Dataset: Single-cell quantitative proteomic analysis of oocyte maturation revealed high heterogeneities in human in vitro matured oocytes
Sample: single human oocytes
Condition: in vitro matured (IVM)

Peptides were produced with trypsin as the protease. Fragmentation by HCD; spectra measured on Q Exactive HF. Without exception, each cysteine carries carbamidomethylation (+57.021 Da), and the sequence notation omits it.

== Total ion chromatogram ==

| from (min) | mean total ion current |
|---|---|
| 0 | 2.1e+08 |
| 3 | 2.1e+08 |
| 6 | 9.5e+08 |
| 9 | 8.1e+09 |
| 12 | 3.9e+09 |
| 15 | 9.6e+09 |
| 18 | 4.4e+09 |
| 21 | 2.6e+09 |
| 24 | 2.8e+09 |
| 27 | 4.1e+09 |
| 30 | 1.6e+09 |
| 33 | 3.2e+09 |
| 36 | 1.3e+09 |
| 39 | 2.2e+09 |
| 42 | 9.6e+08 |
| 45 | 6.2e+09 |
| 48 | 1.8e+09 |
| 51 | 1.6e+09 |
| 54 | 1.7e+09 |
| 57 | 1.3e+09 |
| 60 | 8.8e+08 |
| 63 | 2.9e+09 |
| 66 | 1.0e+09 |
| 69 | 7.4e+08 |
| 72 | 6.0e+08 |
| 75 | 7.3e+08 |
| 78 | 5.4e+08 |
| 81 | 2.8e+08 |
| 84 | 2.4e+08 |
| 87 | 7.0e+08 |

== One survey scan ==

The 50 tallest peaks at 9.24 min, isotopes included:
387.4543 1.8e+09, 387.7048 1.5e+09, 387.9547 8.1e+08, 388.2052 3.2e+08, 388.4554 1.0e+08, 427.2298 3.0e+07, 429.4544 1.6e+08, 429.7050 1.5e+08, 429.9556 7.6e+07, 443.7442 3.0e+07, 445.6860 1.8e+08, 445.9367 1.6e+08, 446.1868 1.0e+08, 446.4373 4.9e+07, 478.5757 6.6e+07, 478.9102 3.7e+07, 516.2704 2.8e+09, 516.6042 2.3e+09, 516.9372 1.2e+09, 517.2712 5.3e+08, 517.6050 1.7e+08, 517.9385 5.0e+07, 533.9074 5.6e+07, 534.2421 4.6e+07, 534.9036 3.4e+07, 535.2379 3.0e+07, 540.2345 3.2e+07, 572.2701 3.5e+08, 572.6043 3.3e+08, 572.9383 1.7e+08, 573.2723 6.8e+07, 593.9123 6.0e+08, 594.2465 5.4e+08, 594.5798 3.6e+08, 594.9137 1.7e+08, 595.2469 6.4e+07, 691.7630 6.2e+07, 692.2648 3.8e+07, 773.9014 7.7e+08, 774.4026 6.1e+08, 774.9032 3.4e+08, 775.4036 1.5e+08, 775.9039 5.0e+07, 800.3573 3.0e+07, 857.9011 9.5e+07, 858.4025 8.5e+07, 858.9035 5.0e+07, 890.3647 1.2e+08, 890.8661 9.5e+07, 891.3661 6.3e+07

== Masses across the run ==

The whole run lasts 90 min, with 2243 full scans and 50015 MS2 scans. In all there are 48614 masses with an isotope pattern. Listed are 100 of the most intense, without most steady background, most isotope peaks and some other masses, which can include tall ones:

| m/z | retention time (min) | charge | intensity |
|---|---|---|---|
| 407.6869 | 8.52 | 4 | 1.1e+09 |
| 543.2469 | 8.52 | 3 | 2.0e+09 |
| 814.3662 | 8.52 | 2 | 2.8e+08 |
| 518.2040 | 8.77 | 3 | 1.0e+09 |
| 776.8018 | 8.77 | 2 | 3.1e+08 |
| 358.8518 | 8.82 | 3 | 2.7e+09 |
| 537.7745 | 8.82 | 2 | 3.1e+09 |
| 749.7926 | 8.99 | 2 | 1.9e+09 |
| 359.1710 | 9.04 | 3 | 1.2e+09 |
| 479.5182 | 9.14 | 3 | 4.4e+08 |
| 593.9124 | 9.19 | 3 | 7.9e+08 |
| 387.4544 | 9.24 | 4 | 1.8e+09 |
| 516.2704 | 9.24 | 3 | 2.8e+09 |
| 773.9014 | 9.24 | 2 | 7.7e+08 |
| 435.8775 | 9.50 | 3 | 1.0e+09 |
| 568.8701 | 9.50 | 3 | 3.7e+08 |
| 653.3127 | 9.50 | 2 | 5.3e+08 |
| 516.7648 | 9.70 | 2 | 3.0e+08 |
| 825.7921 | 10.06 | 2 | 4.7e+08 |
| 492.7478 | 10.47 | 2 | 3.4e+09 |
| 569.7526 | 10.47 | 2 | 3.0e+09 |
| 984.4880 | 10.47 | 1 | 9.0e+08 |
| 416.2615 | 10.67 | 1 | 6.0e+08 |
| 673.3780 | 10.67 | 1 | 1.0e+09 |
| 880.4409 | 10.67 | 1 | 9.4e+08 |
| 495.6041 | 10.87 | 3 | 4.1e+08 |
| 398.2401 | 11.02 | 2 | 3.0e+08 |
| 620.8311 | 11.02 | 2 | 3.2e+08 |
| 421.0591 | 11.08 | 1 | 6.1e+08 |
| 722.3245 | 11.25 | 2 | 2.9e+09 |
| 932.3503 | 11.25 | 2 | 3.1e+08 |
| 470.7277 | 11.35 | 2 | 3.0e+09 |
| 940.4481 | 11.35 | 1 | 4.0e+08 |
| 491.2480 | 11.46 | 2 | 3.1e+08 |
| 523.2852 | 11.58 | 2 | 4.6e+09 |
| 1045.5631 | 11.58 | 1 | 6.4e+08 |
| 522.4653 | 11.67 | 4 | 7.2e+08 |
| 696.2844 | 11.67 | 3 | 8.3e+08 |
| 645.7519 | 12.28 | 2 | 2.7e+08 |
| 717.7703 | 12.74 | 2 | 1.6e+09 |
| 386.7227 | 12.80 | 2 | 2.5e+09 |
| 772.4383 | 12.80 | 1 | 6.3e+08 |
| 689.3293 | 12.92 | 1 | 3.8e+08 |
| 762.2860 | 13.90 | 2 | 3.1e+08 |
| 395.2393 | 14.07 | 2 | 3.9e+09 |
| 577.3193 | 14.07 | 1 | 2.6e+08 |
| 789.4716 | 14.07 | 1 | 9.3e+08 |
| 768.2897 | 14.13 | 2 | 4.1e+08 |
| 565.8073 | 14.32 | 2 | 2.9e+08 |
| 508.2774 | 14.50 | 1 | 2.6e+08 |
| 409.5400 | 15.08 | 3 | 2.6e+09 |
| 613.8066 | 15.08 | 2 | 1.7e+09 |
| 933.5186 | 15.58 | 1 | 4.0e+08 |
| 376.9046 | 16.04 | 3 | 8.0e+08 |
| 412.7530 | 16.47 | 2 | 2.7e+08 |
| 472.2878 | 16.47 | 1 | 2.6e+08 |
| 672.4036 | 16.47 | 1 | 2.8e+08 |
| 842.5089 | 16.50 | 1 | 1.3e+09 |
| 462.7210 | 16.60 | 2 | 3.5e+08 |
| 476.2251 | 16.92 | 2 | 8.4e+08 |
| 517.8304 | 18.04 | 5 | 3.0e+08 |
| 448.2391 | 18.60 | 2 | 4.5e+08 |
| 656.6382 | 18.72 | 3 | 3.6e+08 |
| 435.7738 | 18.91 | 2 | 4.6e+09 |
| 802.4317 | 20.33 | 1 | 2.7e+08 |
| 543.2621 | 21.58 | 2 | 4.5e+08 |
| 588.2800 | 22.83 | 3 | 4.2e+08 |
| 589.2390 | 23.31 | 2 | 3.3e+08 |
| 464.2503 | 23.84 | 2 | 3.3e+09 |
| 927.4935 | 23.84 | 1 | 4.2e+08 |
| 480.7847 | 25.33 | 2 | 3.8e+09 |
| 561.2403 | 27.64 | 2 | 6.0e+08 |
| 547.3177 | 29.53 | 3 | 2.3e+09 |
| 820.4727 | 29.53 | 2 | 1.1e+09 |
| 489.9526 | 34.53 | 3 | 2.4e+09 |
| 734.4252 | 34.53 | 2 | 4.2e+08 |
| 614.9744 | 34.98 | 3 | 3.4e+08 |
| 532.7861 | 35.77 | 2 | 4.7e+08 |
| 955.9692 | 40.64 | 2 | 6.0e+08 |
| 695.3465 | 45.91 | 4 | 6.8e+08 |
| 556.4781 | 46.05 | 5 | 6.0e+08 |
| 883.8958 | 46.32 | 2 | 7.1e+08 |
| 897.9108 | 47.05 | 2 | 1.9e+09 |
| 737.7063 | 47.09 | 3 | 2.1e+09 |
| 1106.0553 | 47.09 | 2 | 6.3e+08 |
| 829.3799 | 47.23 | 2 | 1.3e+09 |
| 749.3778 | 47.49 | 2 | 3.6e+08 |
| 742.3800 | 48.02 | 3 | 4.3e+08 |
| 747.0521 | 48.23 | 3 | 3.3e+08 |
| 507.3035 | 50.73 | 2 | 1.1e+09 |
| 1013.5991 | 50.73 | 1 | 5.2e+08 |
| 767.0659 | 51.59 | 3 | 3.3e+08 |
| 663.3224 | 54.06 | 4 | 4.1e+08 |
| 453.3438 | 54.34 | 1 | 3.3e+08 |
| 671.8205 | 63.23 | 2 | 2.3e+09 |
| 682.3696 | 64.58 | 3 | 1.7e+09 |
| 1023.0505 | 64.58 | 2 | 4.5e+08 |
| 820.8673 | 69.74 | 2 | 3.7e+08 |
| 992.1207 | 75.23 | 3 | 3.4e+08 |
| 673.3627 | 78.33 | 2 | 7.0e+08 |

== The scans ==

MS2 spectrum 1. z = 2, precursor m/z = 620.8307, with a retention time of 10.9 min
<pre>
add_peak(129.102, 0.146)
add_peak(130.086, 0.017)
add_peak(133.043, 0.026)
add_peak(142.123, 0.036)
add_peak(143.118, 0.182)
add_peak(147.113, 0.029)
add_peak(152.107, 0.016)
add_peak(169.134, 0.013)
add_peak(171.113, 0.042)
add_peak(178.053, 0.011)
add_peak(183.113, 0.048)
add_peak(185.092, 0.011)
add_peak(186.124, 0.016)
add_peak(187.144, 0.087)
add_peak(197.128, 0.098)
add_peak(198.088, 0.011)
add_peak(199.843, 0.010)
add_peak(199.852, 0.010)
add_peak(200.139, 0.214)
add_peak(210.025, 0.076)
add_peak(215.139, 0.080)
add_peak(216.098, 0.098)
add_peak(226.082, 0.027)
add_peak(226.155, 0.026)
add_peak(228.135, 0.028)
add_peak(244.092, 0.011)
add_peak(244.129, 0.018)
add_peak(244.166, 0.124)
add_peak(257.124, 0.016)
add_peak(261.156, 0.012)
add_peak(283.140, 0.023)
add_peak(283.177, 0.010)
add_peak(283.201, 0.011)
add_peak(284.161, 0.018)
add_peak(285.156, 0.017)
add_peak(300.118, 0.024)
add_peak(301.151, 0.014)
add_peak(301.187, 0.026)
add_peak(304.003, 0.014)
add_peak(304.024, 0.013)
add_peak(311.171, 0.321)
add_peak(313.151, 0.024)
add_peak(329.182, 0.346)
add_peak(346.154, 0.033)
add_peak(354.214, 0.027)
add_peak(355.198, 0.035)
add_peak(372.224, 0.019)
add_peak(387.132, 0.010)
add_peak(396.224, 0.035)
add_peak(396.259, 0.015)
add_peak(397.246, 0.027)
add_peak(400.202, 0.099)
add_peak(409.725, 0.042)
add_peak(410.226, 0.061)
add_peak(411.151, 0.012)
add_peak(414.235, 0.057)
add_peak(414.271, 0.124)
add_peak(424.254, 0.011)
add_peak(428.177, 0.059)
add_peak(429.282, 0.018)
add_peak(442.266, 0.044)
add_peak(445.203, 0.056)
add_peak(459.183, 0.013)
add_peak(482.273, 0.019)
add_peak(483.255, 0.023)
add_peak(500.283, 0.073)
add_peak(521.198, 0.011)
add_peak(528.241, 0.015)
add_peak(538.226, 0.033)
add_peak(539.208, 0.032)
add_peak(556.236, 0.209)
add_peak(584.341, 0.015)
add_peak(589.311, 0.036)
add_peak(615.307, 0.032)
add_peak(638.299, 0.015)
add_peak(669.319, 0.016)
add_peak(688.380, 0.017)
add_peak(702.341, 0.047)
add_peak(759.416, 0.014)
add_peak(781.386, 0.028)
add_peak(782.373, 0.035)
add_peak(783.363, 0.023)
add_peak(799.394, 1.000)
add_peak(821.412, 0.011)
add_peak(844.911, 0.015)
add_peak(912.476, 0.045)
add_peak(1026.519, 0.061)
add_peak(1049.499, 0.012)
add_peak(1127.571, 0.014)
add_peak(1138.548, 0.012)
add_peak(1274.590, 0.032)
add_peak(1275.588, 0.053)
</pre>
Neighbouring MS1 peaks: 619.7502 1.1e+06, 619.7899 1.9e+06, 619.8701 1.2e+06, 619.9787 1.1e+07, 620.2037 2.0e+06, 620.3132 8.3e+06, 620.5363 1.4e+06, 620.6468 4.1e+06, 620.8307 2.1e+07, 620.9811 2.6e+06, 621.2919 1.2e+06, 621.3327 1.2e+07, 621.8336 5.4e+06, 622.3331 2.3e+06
Candidate: LTNIPSDQQPK (0.99)
Ions assigned: 129.102 = y1-18; 130.086 = y1-17; 147.113 = y1; 185.092 = PS internal; 187.144 = a2; 197.128 = b2-18; 198.088 = TN-18 internal; 215.139 = b2; 216.098 = TN internal; 226.155 = y2-18; 244.092 = DQ internal; 244.166 = y2; 257.124 = QQ internal; 300.118 = PSD internal; 301.187 = a3; 311.171 = b3-18; 329.182 = b3; 354.214 = y3-18; 355.198 = y3-17; 372.224 = y3; 400.202 = y7(2+); 414.271 = a4; 424.254 = b4-18; 428.177 = PSDQ internal; 442.266 = b4; 459.183 = SDQQ internal; 482.273 = y4-18; 483.255 = y4-17; 500.283 = y4; 556.236 = PSDQQ internal; 615.307 = y5; 702.341 = y6; 781.386 = y7-18; 782.373 = y7-17; 799.394 = y7; 912.476 = y8; 1026.519 = y9; 1127.571 = y10
Likely also present: AVGDKLPECEAVCGKPK, charge 3, m/z 619.98; its peaks: 171.113 = b2; 228.135 = b3; 429.282 = y4; 584.341 = b6; 589.311 = y5; 688.380 = y6; 759.416 = y7; 1274.590 = y11

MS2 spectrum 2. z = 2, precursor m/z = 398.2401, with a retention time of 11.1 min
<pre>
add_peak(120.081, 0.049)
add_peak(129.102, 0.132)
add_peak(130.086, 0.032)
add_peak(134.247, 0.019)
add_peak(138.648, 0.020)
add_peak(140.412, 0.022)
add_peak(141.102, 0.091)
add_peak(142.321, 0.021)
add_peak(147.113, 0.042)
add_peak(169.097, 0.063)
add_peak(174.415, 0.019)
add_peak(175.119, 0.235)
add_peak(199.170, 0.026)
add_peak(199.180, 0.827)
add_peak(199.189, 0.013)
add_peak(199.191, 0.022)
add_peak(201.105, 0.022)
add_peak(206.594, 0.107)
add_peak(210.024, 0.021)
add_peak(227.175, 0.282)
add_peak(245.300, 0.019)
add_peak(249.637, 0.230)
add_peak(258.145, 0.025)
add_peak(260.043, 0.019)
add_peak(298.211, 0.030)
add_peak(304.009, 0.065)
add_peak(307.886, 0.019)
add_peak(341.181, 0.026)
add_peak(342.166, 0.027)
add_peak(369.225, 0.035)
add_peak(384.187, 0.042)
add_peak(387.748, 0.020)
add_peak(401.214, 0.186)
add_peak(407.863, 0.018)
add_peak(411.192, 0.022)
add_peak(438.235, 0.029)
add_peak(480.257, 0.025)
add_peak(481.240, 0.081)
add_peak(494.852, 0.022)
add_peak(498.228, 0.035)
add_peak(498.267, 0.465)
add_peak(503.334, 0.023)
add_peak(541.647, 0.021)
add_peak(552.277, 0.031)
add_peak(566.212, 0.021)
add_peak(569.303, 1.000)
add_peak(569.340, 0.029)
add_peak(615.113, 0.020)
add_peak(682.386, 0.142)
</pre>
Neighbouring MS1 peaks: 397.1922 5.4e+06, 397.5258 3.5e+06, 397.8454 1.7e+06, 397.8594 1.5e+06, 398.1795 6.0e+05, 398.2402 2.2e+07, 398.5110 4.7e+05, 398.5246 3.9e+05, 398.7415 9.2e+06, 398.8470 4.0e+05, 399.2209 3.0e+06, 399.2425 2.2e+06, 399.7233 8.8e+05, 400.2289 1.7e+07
Candidate: IIAPPER (0.95)
Ions assigned: 141.102 = AP-28 internal; 169.097 = AP internal; 175.119 = y1; 199.180 = a2; 227.175 = b2; 249.637 = y4(2+); 298.211 = b3; 384.187 = y3-17; 401.214 = y3; 480.257 = y4-18; 481.240 = y4-17; 498.267 = y4; 552.277 = y5-17; 569.303 = y5; 682.386 = y6

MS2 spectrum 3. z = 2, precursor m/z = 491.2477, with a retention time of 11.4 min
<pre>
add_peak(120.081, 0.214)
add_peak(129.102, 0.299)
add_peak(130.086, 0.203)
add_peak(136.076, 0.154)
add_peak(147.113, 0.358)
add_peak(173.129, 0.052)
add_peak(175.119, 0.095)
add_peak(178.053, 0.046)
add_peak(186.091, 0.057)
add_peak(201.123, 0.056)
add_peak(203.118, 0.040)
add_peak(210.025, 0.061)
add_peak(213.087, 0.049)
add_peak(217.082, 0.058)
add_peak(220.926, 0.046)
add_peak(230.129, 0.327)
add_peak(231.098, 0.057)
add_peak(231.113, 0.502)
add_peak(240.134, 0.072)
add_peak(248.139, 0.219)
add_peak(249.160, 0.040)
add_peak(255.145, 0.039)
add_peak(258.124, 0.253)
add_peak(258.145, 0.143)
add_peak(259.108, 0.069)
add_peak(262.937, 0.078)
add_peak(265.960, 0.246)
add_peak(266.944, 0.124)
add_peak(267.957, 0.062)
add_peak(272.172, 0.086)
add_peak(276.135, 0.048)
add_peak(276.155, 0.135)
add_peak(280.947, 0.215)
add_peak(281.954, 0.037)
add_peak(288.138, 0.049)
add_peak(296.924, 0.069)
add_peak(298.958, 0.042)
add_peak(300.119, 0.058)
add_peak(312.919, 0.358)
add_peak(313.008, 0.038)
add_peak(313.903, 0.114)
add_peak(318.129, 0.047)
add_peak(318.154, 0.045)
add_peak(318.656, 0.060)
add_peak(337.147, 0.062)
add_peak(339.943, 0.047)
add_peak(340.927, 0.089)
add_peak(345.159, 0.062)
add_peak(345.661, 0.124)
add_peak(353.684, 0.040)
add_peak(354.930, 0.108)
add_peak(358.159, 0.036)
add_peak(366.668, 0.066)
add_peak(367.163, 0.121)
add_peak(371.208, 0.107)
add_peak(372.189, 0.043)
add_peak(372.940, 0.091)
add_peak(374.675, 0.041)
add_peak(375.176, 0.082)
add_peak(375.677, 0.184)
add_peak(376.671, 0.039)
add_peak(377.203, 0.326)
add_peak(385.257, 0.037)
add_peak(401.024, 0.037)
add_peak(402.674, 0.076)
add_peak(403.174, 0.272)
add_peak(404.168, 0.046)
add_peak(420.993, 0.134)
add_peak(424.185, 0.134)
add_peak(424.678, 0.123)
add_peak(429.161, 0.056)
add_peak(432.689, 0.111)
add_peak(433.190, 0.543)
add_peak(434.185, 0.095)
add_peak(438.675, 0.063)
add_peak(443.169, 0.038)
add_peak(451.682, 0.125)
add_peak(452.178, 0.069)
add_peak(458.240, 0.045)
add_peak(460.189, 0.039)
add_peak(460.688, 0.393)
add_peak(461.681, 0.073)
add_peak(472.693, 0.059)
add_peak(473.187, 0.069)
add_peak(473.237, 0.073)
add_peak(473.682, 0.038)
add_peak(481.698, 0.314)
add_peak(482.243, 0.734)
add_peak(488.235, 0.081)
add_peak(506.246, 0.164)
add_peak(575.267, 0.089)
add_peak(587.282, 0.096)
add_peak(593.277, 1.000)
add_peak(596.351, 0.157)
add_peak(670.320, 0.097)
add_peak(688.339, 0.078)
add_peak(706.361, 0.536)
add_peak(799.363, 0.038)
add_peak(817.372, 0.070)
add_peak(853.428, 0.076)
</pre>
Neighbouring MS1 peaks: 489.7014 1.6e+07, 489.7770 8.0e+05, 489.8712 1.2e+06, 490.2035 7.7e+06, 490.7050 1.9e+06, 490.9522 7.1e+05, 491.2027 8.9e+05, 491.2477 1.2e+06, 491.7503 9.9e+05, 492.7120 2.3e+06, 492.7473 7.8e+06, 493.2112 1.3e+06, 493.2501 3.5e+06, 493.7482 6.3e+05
Candidate: QFLSETEK (0.99)
Ions assigned: 120.081 = immonium F; 129.102 = y1-18; 130.086 = y1-17; 147.113 = y1; 248.139 = a2; 258.124 = b2-18; 258.145 = y2-18; 259.108 = b2-17; 276.135 = b2; 276.155 = y2; 288.138 = y5-18(2+); 300.119 = SET-18 internal; 318.129 = SET internal; 353.684 = y6(2+); 371.208 = b3-18; 372.189 = b3-17; 377.203 = y3; 458.240 = b4-18; 482.243 = prec-18(2+); 488.235 = y4-18; 506.246 = y4; 575.267 = y5-18; 587.282 = b5-18; 593.277 = y5; 706.361 = y6; 817.372 = b7-18; 853.428 = y7

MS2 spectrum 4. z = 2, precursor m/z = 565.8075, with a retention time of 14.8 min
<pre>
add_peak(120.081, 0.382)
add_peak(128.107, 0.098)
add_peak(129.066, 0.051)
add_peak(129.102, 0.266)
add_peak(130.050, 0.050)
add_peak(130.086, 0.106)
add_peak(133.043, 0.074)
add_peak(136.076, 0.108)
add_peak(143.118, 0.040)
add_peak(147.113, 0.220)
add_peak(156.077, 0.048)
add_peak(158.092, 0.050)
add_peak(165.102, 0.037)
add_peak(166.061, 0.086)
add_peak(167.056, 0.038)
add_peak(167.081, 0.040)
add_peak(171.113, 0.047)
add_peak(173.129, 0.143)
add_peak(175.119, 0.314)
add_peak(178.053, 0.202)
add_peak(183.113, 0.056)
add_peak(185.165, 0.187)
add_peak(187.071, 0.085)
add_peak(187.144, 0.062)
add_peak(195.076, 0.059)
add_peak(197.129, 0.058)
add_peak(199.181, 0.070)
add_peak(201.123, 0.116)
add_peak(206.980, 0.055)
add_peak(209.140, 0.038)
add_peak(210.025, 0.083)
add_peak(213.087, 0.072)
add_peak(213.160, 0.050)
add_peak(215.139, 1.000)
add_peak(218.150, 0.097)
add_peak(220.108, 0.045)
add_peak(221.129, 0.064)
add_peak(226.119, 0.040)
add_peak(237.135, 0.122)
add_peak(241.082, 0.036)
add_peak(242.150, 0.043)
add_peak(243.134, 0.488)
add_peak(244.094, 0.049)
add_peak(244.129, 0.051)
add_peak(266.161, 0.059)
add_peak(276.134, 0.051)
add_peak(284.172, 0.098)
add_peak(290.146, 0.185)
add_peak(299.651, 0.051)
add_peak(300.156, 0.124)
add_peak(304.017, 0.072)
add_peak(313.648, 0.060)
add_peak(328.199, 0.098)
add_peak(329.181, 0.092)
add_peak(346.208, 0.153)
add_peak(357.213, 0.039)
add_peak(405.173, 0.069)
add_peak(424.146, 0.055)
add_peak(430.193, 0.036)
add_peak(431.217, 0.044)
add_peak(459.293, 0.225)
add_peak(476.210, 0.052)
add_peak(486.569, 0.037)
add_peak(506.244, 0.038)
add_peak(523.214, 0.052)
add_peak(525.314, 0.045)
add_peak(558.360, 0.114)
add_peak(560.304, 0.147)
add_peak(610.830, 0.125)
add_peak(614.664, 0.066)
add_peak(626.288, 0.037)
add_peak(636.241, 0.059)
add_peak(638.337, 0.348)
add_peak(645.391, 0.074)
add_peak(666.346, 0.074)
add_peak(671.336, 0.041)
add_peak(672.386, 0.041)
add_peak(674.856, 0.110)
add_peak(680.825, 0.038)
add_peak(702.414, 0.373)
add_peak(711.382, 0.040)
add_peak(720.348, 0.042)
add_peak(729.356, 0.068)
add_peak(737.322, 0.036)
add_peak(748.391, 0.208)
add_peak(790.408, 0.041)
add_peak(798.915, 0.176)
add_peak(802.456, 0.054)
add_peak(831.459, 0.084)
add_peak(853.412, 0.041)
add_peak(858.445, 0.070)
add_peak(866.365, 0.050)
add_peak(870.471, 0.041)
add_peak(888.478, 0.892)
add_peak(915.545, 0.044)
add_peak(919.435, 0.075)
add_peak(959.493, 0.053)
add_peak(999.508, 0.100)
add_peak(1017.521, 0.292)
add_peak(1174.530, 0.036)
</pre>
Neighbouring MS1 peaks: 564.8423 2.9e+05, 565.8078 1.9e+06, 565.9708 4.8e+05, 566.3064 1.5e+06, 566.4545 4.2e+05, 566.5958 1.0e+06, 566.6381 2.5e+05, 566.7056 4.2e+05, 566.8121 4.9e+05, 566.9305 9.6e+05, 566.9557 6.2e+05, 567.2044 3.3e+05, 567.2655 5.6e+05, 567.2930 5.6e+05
Candidate: IEGEGSVLQAK (0.99)
Ions assigned: 129.102 = y1-18; 130.086 = y1-17; 147.113 = y1; 185.165 = VL-28 internal; 187.071 = EG internal; 201.123 = y2-17; 213.160 = VL internal; 215.139 = a2; 218.150 = y2; 226.119 = GSV-18 internal; 242.150 = LQ internal; 243.134 = b2; 244.094 = GEG internal; 244.129 = GSV internal; 300.156 = b3; 328.199 = y3-18; 329.181 = y3-17; 346.208 = y3; 357.213 = GSVL internal; 459.293 = y4; 558.360 = y5; 645.391 = y6; 702.414 = y7; 831.459 = y8; 870.471 = y9-18; 888.478 = y9; 999.508 = y10-18; 1017.521 = y10

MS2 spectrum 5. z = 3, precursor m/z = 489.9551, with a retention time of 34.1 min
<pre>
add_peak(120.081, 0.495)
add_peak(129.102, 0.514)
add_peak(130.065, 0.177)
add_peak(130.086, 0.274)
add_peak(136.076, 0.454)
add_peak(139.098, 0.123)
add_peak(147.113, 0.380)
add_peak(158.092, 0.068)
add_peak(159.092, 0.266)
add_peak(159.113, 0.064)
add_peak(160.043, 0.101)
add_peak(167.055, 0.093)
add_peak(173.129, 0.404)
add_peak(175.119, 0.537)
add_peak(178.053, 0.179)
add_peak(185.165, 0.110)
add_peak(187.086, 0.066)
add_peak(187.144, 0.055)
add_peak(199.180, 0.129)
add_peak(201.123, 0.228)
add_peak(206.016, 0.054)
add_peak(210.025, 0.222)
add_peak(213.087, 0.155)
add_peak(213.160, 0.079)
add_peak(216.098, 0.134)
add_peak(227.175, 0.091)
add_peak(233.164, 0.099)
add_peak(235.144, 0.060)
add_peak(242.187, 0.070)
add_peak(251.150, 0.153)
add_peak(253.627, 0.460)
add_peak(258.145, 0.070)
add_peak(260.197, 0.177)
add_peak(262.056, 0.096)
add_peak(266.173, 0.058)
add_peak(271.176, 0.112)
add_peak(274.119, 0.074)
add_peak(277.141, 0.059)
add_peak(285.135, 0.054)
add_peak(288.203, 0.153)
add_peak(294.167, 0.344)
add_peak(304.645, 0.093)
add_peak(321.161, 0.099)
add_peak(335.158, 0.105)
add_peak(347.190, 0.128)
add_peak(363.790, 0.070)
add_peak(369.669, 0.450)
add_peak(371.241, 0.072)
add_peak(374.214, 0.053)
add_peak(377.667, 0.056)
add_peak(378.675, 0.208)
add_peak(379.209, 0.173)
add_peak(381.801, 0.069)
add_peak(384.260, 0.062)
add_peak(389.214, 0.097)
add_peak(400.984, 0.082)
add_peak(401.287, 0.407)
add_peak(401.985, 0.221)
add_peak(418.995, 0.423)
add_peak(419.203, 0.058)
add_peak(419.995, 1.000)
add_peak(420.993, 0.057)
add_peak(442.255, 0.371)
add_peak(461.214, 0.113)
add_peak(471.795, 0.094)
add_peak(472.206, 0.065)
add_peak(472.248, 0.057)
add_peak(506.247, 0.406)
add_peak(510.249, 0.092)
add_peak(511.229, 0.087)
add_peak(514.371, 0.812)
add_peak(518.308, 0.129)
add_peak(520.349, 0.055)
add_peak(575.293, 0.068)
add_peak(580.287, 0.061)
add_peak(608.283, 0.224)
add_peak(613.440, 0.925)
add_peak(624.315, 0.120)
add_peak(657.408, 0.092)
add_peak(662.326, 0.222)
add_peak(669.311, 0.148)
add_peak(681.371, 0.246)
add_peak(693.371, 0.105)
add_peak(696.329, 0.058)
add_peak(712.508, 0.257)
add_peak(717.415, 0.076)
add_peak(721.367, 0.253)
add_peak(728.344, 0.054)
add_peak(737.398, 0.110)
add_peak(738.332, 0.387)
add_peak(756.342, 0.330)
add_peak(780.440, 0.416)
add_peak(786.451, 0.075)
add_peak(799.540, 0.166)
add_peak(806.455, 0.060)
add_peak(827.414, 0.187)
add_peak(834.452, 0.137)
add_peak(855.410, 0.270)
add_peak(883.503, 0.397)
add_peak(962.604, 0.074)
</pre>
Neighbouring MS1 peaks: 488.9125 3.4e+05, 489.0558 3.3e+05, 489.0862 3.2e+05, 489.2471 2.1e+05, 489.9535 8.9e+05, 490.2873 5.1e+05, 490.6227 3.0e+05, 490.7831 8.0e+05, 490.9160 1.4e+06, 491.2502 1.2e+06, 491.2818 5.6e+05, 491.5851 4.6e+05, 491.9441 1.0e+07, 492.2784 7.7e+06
Candidate: RHPDYSVVLLLR (0.99)
Ions assigned: 136.076 = immonium Y; 158.092 = y1-17; 175.119 = y1; 253.627 = b4(2+); 266.173 = a2; 271.176 = y2-17; 277.141 = b2-17; 288.203 = y2; 294.167 = b2; 335.158 = b5(2+); 369.669 = b6-18(2+); 378.675 = b6(2+); 384.260 = y3-17; 401.287 = y3; 419.203 = b7-18(2+); 506.247 = b4; 514.371 = y4; 613.440 = y5; 669.311 = b5; 712.508 = y6; 728.344 = a6; 738.332 = b6-18; 756.342 = b6; 799.540 = y7; 827.414 = a7; 855.410 = b7; 962.604 = y8
Likely also present: LHQMWLSWNQK, charge 3, m/z 490.92; its peaks: 147.113 = y1; 251.150 = b2; 379.209 = b3; 389.214 = y3; 510.249 = b4; 575.293 = y4; 662.326 = y5; 696.329 = b5

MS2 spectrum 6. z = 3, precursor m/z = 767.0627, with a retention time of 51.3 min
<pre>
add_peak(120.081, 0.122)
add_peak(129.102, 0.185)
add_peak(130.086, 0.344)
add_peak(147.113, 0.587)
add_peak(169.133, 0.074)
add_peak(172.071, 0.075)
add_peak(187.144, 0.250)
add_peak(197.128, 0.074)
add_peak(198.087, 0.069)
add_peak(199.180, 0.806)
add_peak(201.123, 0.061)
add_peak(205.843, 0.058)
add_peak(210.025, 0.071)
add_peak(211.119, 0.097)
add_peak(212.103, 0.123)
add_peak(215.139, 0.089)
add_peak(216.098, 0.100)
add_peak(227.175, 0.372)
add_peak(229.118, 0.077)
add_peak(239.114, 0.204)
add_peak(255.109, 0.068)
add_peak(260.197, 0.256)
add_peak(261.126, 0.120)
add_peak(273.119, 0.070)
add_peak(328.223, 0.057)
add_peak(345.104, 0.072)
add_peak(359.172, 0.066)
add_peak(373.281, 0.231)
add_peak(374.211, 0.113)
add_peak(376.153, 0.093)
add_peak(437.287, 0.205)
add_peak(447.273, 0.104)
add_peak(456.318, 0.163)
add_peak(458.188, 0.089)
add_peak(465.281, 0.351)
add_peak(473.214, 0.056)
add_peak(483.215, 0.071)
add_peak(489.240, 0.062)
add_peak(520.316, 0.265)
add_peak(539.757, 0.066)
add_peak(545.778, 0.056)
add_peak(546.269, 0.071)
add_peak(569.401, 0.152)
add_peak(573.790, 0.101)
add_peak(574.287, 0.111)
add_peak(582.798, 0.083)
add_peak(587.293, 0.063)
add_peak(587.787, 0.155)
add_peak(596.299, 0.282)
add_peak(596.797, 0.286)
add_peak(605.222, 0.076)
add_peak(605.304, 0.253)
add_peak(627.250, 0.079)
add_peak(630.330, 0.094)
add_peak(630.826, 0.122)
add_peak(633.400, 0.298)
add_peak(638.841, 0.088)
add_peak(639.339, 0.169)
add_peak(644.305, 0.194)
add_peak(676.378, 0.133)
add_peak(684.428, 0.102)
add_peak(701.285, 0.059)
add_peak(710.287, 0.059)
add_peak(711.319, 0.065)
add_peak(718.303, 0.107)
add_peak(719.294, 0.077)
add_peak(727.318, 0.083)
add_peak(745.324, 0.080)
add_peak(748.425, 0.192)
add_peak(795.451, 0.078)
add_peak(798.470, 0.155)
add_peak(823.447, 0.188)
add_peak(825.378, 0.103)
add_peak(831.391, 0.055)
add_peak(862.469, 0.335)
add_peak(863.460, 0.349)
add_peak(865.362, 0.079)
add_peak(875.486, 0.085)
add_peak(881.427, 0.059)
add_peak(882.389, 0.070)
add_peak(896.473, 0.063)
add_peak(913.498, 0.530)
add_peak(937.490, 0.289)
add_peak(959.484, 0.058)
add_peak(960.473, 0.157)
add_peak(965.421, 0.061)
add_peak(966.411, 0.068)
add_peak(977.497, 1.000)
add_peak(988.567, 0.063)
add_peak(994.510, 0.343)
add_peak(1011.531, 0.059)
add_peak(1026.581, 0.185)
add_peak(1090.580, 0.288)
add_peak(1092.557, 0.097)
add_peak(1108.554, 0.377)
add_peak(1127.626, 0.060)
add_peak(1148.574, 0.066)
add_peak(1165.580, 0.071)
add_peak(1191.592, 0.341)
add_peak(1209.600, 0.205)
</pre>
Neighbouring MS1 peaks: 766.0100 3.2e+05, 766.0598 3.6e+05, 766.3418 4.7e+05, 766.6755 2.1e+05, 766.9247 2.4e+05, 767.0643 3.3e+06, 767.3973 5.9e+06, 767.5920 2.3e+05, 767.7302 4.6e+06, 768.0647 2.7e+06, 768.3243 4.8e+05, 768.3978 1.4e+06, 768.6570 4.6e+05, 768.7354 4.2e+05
Candidate: IITHPNFNGNTLDNDIM(ox)LIK (0.99)
Ions assigned: 120.081 = immonium F; 129.102 = y1-18; 130.086 = y1-17; 147.113 = y1; 172.071 = NG internal; 187.144 = y3(2+); 197.128 = IT-18 internal; 198.087 = NT-18 internal; 199.180 = a2; 201.123 = LD-28 internal; 211.119 = TH-28 internal; 212.103 = PN internal; 215.139 = IT internal; 216.098 = NT internal; 227.175 = b2; 229.118 = LD internal; 239.114 = TH internal; 255.109 = GNT-18 internal; 260.197 = y2; 261.126 = IM(ox) internal; 273.119 = GNT internal; 328.223 = b3; 345.104 = DND internal; 359.172 = PNF internal; 373.281 = y3; 374.211 = IM(ox)L internal; 376.153 = DIM(ox) internal; 437.287 = a4; 447.273 = b4-18; 456.318 = y4-64; 458.188 = LDND internal; 465.281 = b4; 473.214 = PNFN internal; 489.240 = DIM(ox)L internal; 520.316 = y4; 545.778 = b10-18(2+); 546.269 = b10-17(2+); 569.401 = y5-64; 596.299 = b11-18(2+); 596.797 = b11-17(2+); 605.304 = b11(2+); 633.400 = y5; 676.378 = b6; 684.428 = y6-64; 748.425 = y6; 795.451 = a7; 798.470 = y7-64; 823.447 = b7; 825.378 = b15-17(2+); 862.469 = y7; 881.427 = b16-18(2+); 913.498 = y8-64; 937.490 = b8; 959.484 = y8-18; 960.473 = y8-17; 977.497 = y8; 994.510 = b9; 1026.581 = y9-64; 1090.580 = y9; 1108.554 = b10; 1127.626 = y10-64; 1191.592 = b11-18; 1209.600 = b11

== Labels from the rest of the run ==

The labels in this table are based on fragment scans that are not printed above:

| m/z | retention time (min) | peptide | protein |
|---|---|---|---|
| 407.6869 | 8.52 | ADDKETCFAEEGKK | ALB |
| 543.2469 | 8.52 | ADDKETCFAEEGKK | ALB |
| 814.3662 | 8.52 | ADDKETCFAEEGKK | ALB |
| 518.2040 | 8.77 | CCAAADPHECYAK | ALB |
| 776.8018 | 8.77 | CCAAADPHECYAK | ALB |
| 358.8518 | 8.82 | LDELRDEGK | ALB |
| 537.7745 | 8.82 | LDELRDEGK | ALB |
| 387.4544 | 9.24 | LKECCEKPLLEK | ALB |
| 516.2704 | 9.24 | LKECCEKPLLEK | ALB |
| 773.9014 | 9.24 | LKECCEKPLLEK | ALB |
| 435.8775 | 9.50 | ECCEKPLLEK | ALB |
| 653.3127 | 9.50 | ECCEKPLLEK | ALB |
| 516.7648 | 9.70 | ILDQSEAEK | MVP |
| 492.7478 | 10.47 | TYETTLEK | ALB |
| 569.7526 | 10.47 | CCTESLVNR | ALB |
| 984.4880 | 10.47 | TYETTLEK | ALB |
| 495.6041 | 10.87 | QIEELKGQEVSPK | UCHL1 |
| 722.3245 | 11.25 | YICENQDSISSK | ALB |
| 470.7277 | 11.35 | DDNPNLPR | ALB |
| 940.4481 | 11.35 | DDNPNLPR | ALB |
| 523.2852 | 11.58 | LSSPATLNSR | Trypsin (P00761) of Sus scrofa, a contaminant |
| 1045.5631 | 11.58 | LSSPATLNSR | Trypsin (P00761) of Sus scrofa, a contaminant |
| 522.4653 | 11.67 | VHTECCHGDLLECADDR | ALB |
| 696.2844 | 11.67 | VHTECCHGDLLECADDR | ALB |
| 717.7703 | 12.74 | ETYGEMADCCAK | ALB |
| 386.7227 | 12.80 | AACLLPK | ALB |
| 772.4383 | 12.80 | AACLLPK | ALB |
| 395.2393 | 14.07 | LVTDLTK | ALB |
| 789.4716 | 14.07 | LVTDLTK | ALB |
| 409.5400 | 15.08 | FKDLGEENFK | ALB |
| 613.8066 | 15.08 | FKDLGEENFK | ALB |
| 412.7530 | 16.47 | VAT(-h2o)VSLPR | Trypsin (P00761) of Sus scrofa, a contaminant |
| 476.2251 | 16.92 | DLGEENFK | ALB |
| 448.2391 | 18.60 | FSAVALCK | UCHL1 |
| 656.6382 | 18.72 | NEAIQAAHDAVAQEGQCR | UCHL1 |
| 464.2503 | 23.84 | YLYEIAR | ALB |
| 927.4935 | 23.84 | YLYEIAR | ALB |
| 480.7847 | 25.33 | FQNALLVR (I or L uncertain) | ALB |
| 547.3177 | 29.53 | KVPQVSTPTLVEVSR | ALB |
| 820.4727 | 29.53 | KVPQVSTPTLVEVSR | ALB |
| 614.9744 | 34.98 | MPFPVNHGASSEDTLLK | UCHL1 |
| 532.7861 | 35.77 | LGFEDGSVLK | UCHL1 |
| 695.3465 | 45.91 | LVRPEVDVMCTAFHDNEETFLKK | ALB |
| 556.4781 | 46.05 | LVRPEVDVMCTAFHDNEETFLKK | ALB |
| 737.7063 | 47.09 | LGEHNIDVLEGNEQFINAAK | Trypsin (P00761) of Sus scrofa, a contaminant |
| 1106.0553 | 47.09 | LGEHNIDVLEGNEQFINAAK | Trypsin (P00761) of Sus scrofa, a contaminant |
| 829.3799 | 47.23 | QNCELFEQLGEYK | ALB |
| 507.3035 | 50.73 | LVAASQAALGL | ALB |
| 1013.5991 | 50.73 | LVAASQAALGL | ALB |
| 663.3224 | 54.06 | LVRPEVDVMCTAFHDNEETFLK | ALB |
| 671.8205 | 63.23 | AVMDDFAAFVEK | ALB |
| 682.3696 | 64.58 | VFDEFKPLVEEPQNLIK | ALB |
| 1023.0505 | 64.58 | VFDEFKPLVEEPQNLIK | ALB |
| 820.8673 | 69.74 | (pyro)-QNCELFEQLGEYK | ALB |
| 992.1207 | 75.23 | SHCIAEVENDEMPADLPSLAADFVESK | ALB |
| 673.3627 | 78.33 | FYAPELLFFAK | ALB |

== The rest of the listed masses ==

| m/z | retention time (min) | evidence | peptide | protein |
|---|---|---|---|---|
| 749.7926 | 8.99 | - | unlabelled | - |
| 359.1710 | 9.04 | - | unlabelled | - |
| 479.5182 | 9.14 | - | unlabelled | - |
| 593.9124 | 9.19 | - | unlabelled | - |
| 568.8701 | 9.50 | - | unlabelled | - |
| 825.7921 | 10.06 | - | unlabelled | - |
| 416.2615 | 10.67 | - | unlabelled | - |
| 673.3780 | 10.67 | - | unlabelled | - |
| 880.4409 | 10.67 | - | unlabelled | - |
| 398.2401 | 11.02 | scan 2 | IIAPPER | ACTG1 (or a close relative) |
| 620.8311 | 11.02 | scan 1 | LTNIPSDQQPK | PADI6 |
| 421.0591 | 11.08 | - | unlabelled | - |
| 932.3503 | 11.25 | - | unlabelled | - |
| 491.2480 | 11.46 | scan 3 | QFLSETEK | UCHL1 |
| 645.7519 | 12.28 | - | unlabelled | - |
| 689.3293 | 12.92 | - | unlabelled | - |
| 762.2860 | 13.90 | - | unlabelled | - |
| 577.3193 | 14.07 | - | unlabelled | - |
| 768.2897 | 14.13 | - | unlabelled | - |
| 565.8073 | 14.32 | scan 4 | IEGEGSVLQAK | MVP |
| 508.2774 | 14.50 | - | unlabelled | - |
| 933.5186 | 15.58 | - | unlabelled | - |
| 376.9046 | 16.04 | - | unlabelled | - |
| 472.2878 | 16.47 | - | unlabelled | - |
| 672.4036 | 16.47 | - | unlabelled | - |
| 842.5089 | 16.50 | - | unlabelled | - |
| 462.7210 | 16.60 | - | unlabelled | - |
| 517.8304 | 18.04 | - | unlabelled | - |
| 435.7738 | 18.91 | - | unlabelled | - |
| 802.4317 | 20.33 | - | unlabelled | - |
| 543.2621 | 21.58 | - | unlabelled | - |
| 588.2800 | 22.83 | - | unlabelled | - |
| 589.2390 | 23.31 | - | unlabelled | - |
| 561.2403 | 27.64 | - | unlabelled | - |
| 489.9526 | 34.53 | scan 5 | RHPDYSVVLLLR | ALB |
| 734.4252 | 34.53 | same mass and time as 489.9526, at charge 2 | RHPDYSVVLLLR | ALB |
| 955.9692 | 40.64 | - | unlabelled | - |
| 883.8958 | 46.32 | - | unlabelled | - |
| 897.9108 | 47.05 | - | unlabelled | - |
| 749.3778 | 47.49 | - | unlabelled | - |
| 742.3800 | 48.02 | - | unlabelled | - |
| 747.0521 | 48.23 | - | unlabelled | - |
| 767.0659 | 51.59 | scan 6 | IITHPNFNGNTLDNDIM(ox)LIK | Trypsin (P00761) of Sus scrofa, a contaminant |
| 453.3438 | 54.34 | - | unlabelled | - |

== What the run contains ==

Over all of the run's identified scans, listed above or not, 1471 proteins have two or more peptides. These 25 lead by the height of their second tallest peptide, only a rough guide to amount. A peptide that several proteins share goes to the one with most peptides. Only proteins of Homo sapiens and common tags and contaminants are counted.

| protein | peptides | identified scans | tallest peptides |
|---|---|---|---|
| Trypsin (P00761, Sus scrofa), a common contaminant | 45 | 303 | 7.1e+09 4.6e+09 2.1e+09 |
| Albumin (ALB, P02768) | 185 | 1472 | 4.5e+09 4.0e+09 3.9e+09 |
| Ubiquitin carboxyl-terminal hydrolase isozyme L1 (UCHL1, P09936) | 42 | 158 | 4.8e+08 4.7e+08 4.5e+08 |
| Major vault protein (MVP, Q14764) | 80 | 261 | 3.0e+08 2.9e+08 2.6e+08 |
| Inactive protein-arginine deiminase type-6 (PADI6, Q6TGC4) | 64 | 220 | 3.2e+08 2.1e+08 1.8e+08 |
| Actin, cytoplasmic 2 (ACTG1, P63261) | 32 | 110 | 3.0e+08 2.0e+08 1.5e+08 |
| T-cell leukemia/lymphoma protein 1A (TCL1A, P56279) | 6 | 14 | 1.6e+08 1.4e+08 1.3e+08 |
| NACHT, LRR and PYD domains-containing protein 2 (NLRP2, Q9NX02) | 90 | 209 | 1.4e+08 1.3e+08 1.3e+08 |
| Endoplasmic reticulum chaperone BiP (HSPA5, P11021) | 40 | 86 | 2.0e+08 1.3e+08 8.3e+07 |
| Ubiquitin-ribosomal protein eS31 fusion protein (RPS27A, P62979) | 7 | 15 | 1.7e+08 1.3e+08 1.1e+08 |
| Heat shock protein HSP 90-alpha (HSP90AA1, P07900) | 59 | 134 | 1.2e+08 1.1e+08 1.0e+08 |
| Aldo-keto reductase family 1 member B1 (AKR1B1, P15121) | 18 | 46 | 1.3e+08 1.0e+08 7.6e+07 |
| Haptoglobin (HP, P00738) | 30 | 76 | 9.3e+07 7.3e+07 7.2e+07 |
| Adenosine 5'-monophosphoramidase HINT1 (HINT1, P49773) | 16 | 30 | 8.2e+07 7.1e+07 2.3e+07 |
| NACHT, LRR and PYD domains-containing protein 13 (NLRP13, Q86W25) | 51 | 87 | 8.1e+07 6.7e+07 6.2e+07 |
| NACHT, LRR and PYD domains-containing protein 7 (NLRP7, Q8WX94) | 58 | 108 | 9.4e+07 6.6e+07 4.9e+07 |
| Parkinson disease protein 7 (PARK7, Q99497) | 19 | 34 | 8.4e+07 6.5e+07 5.3e+07 |
| Quinone oxidoreductase (CRYZ, Q08257) | 23 | 43 | 6.4e+07 6.4e+07 6.0e+07 |
| 10 kDa heat shock protein, mitochondrial (HSPE1, P61604) | 12 | 22 | 8.6e+07 6.3e+07 5.3e+07 |
| 60 kDa heat shock protein, mitochondrial (HSPD1, P10809) | 30 | 51 | 6.9e+07 6.0e+07 5.9e+07 |
| Heat shock protein beta-1 (HSPB1, P04792) | 20 | 43 | 7.1e+07 6.0e+07 5.5e+07 |
| Pyruvate kinase PKM (PKM, P14618) | 45 | 77 | 1.1e+08 5.7e+07 4.6e+07 |
| Protein disulfide-isomerase A3 (PDIA3, P30101) | 49 | 81 | 6.4e+07 5.6e+07 5.5e+07 |
| Endoplasmin (HSP90B1, P14625) | 49 | 102 | 8.9e+07 5.5e+07 5.2e+07 |
| NACHT, LRR and PYD domains-containing protein 9 (NLRP9, Q7RTR0) | 62 | 121 | 1.1e+08 5.4e+07 3.6e+07 |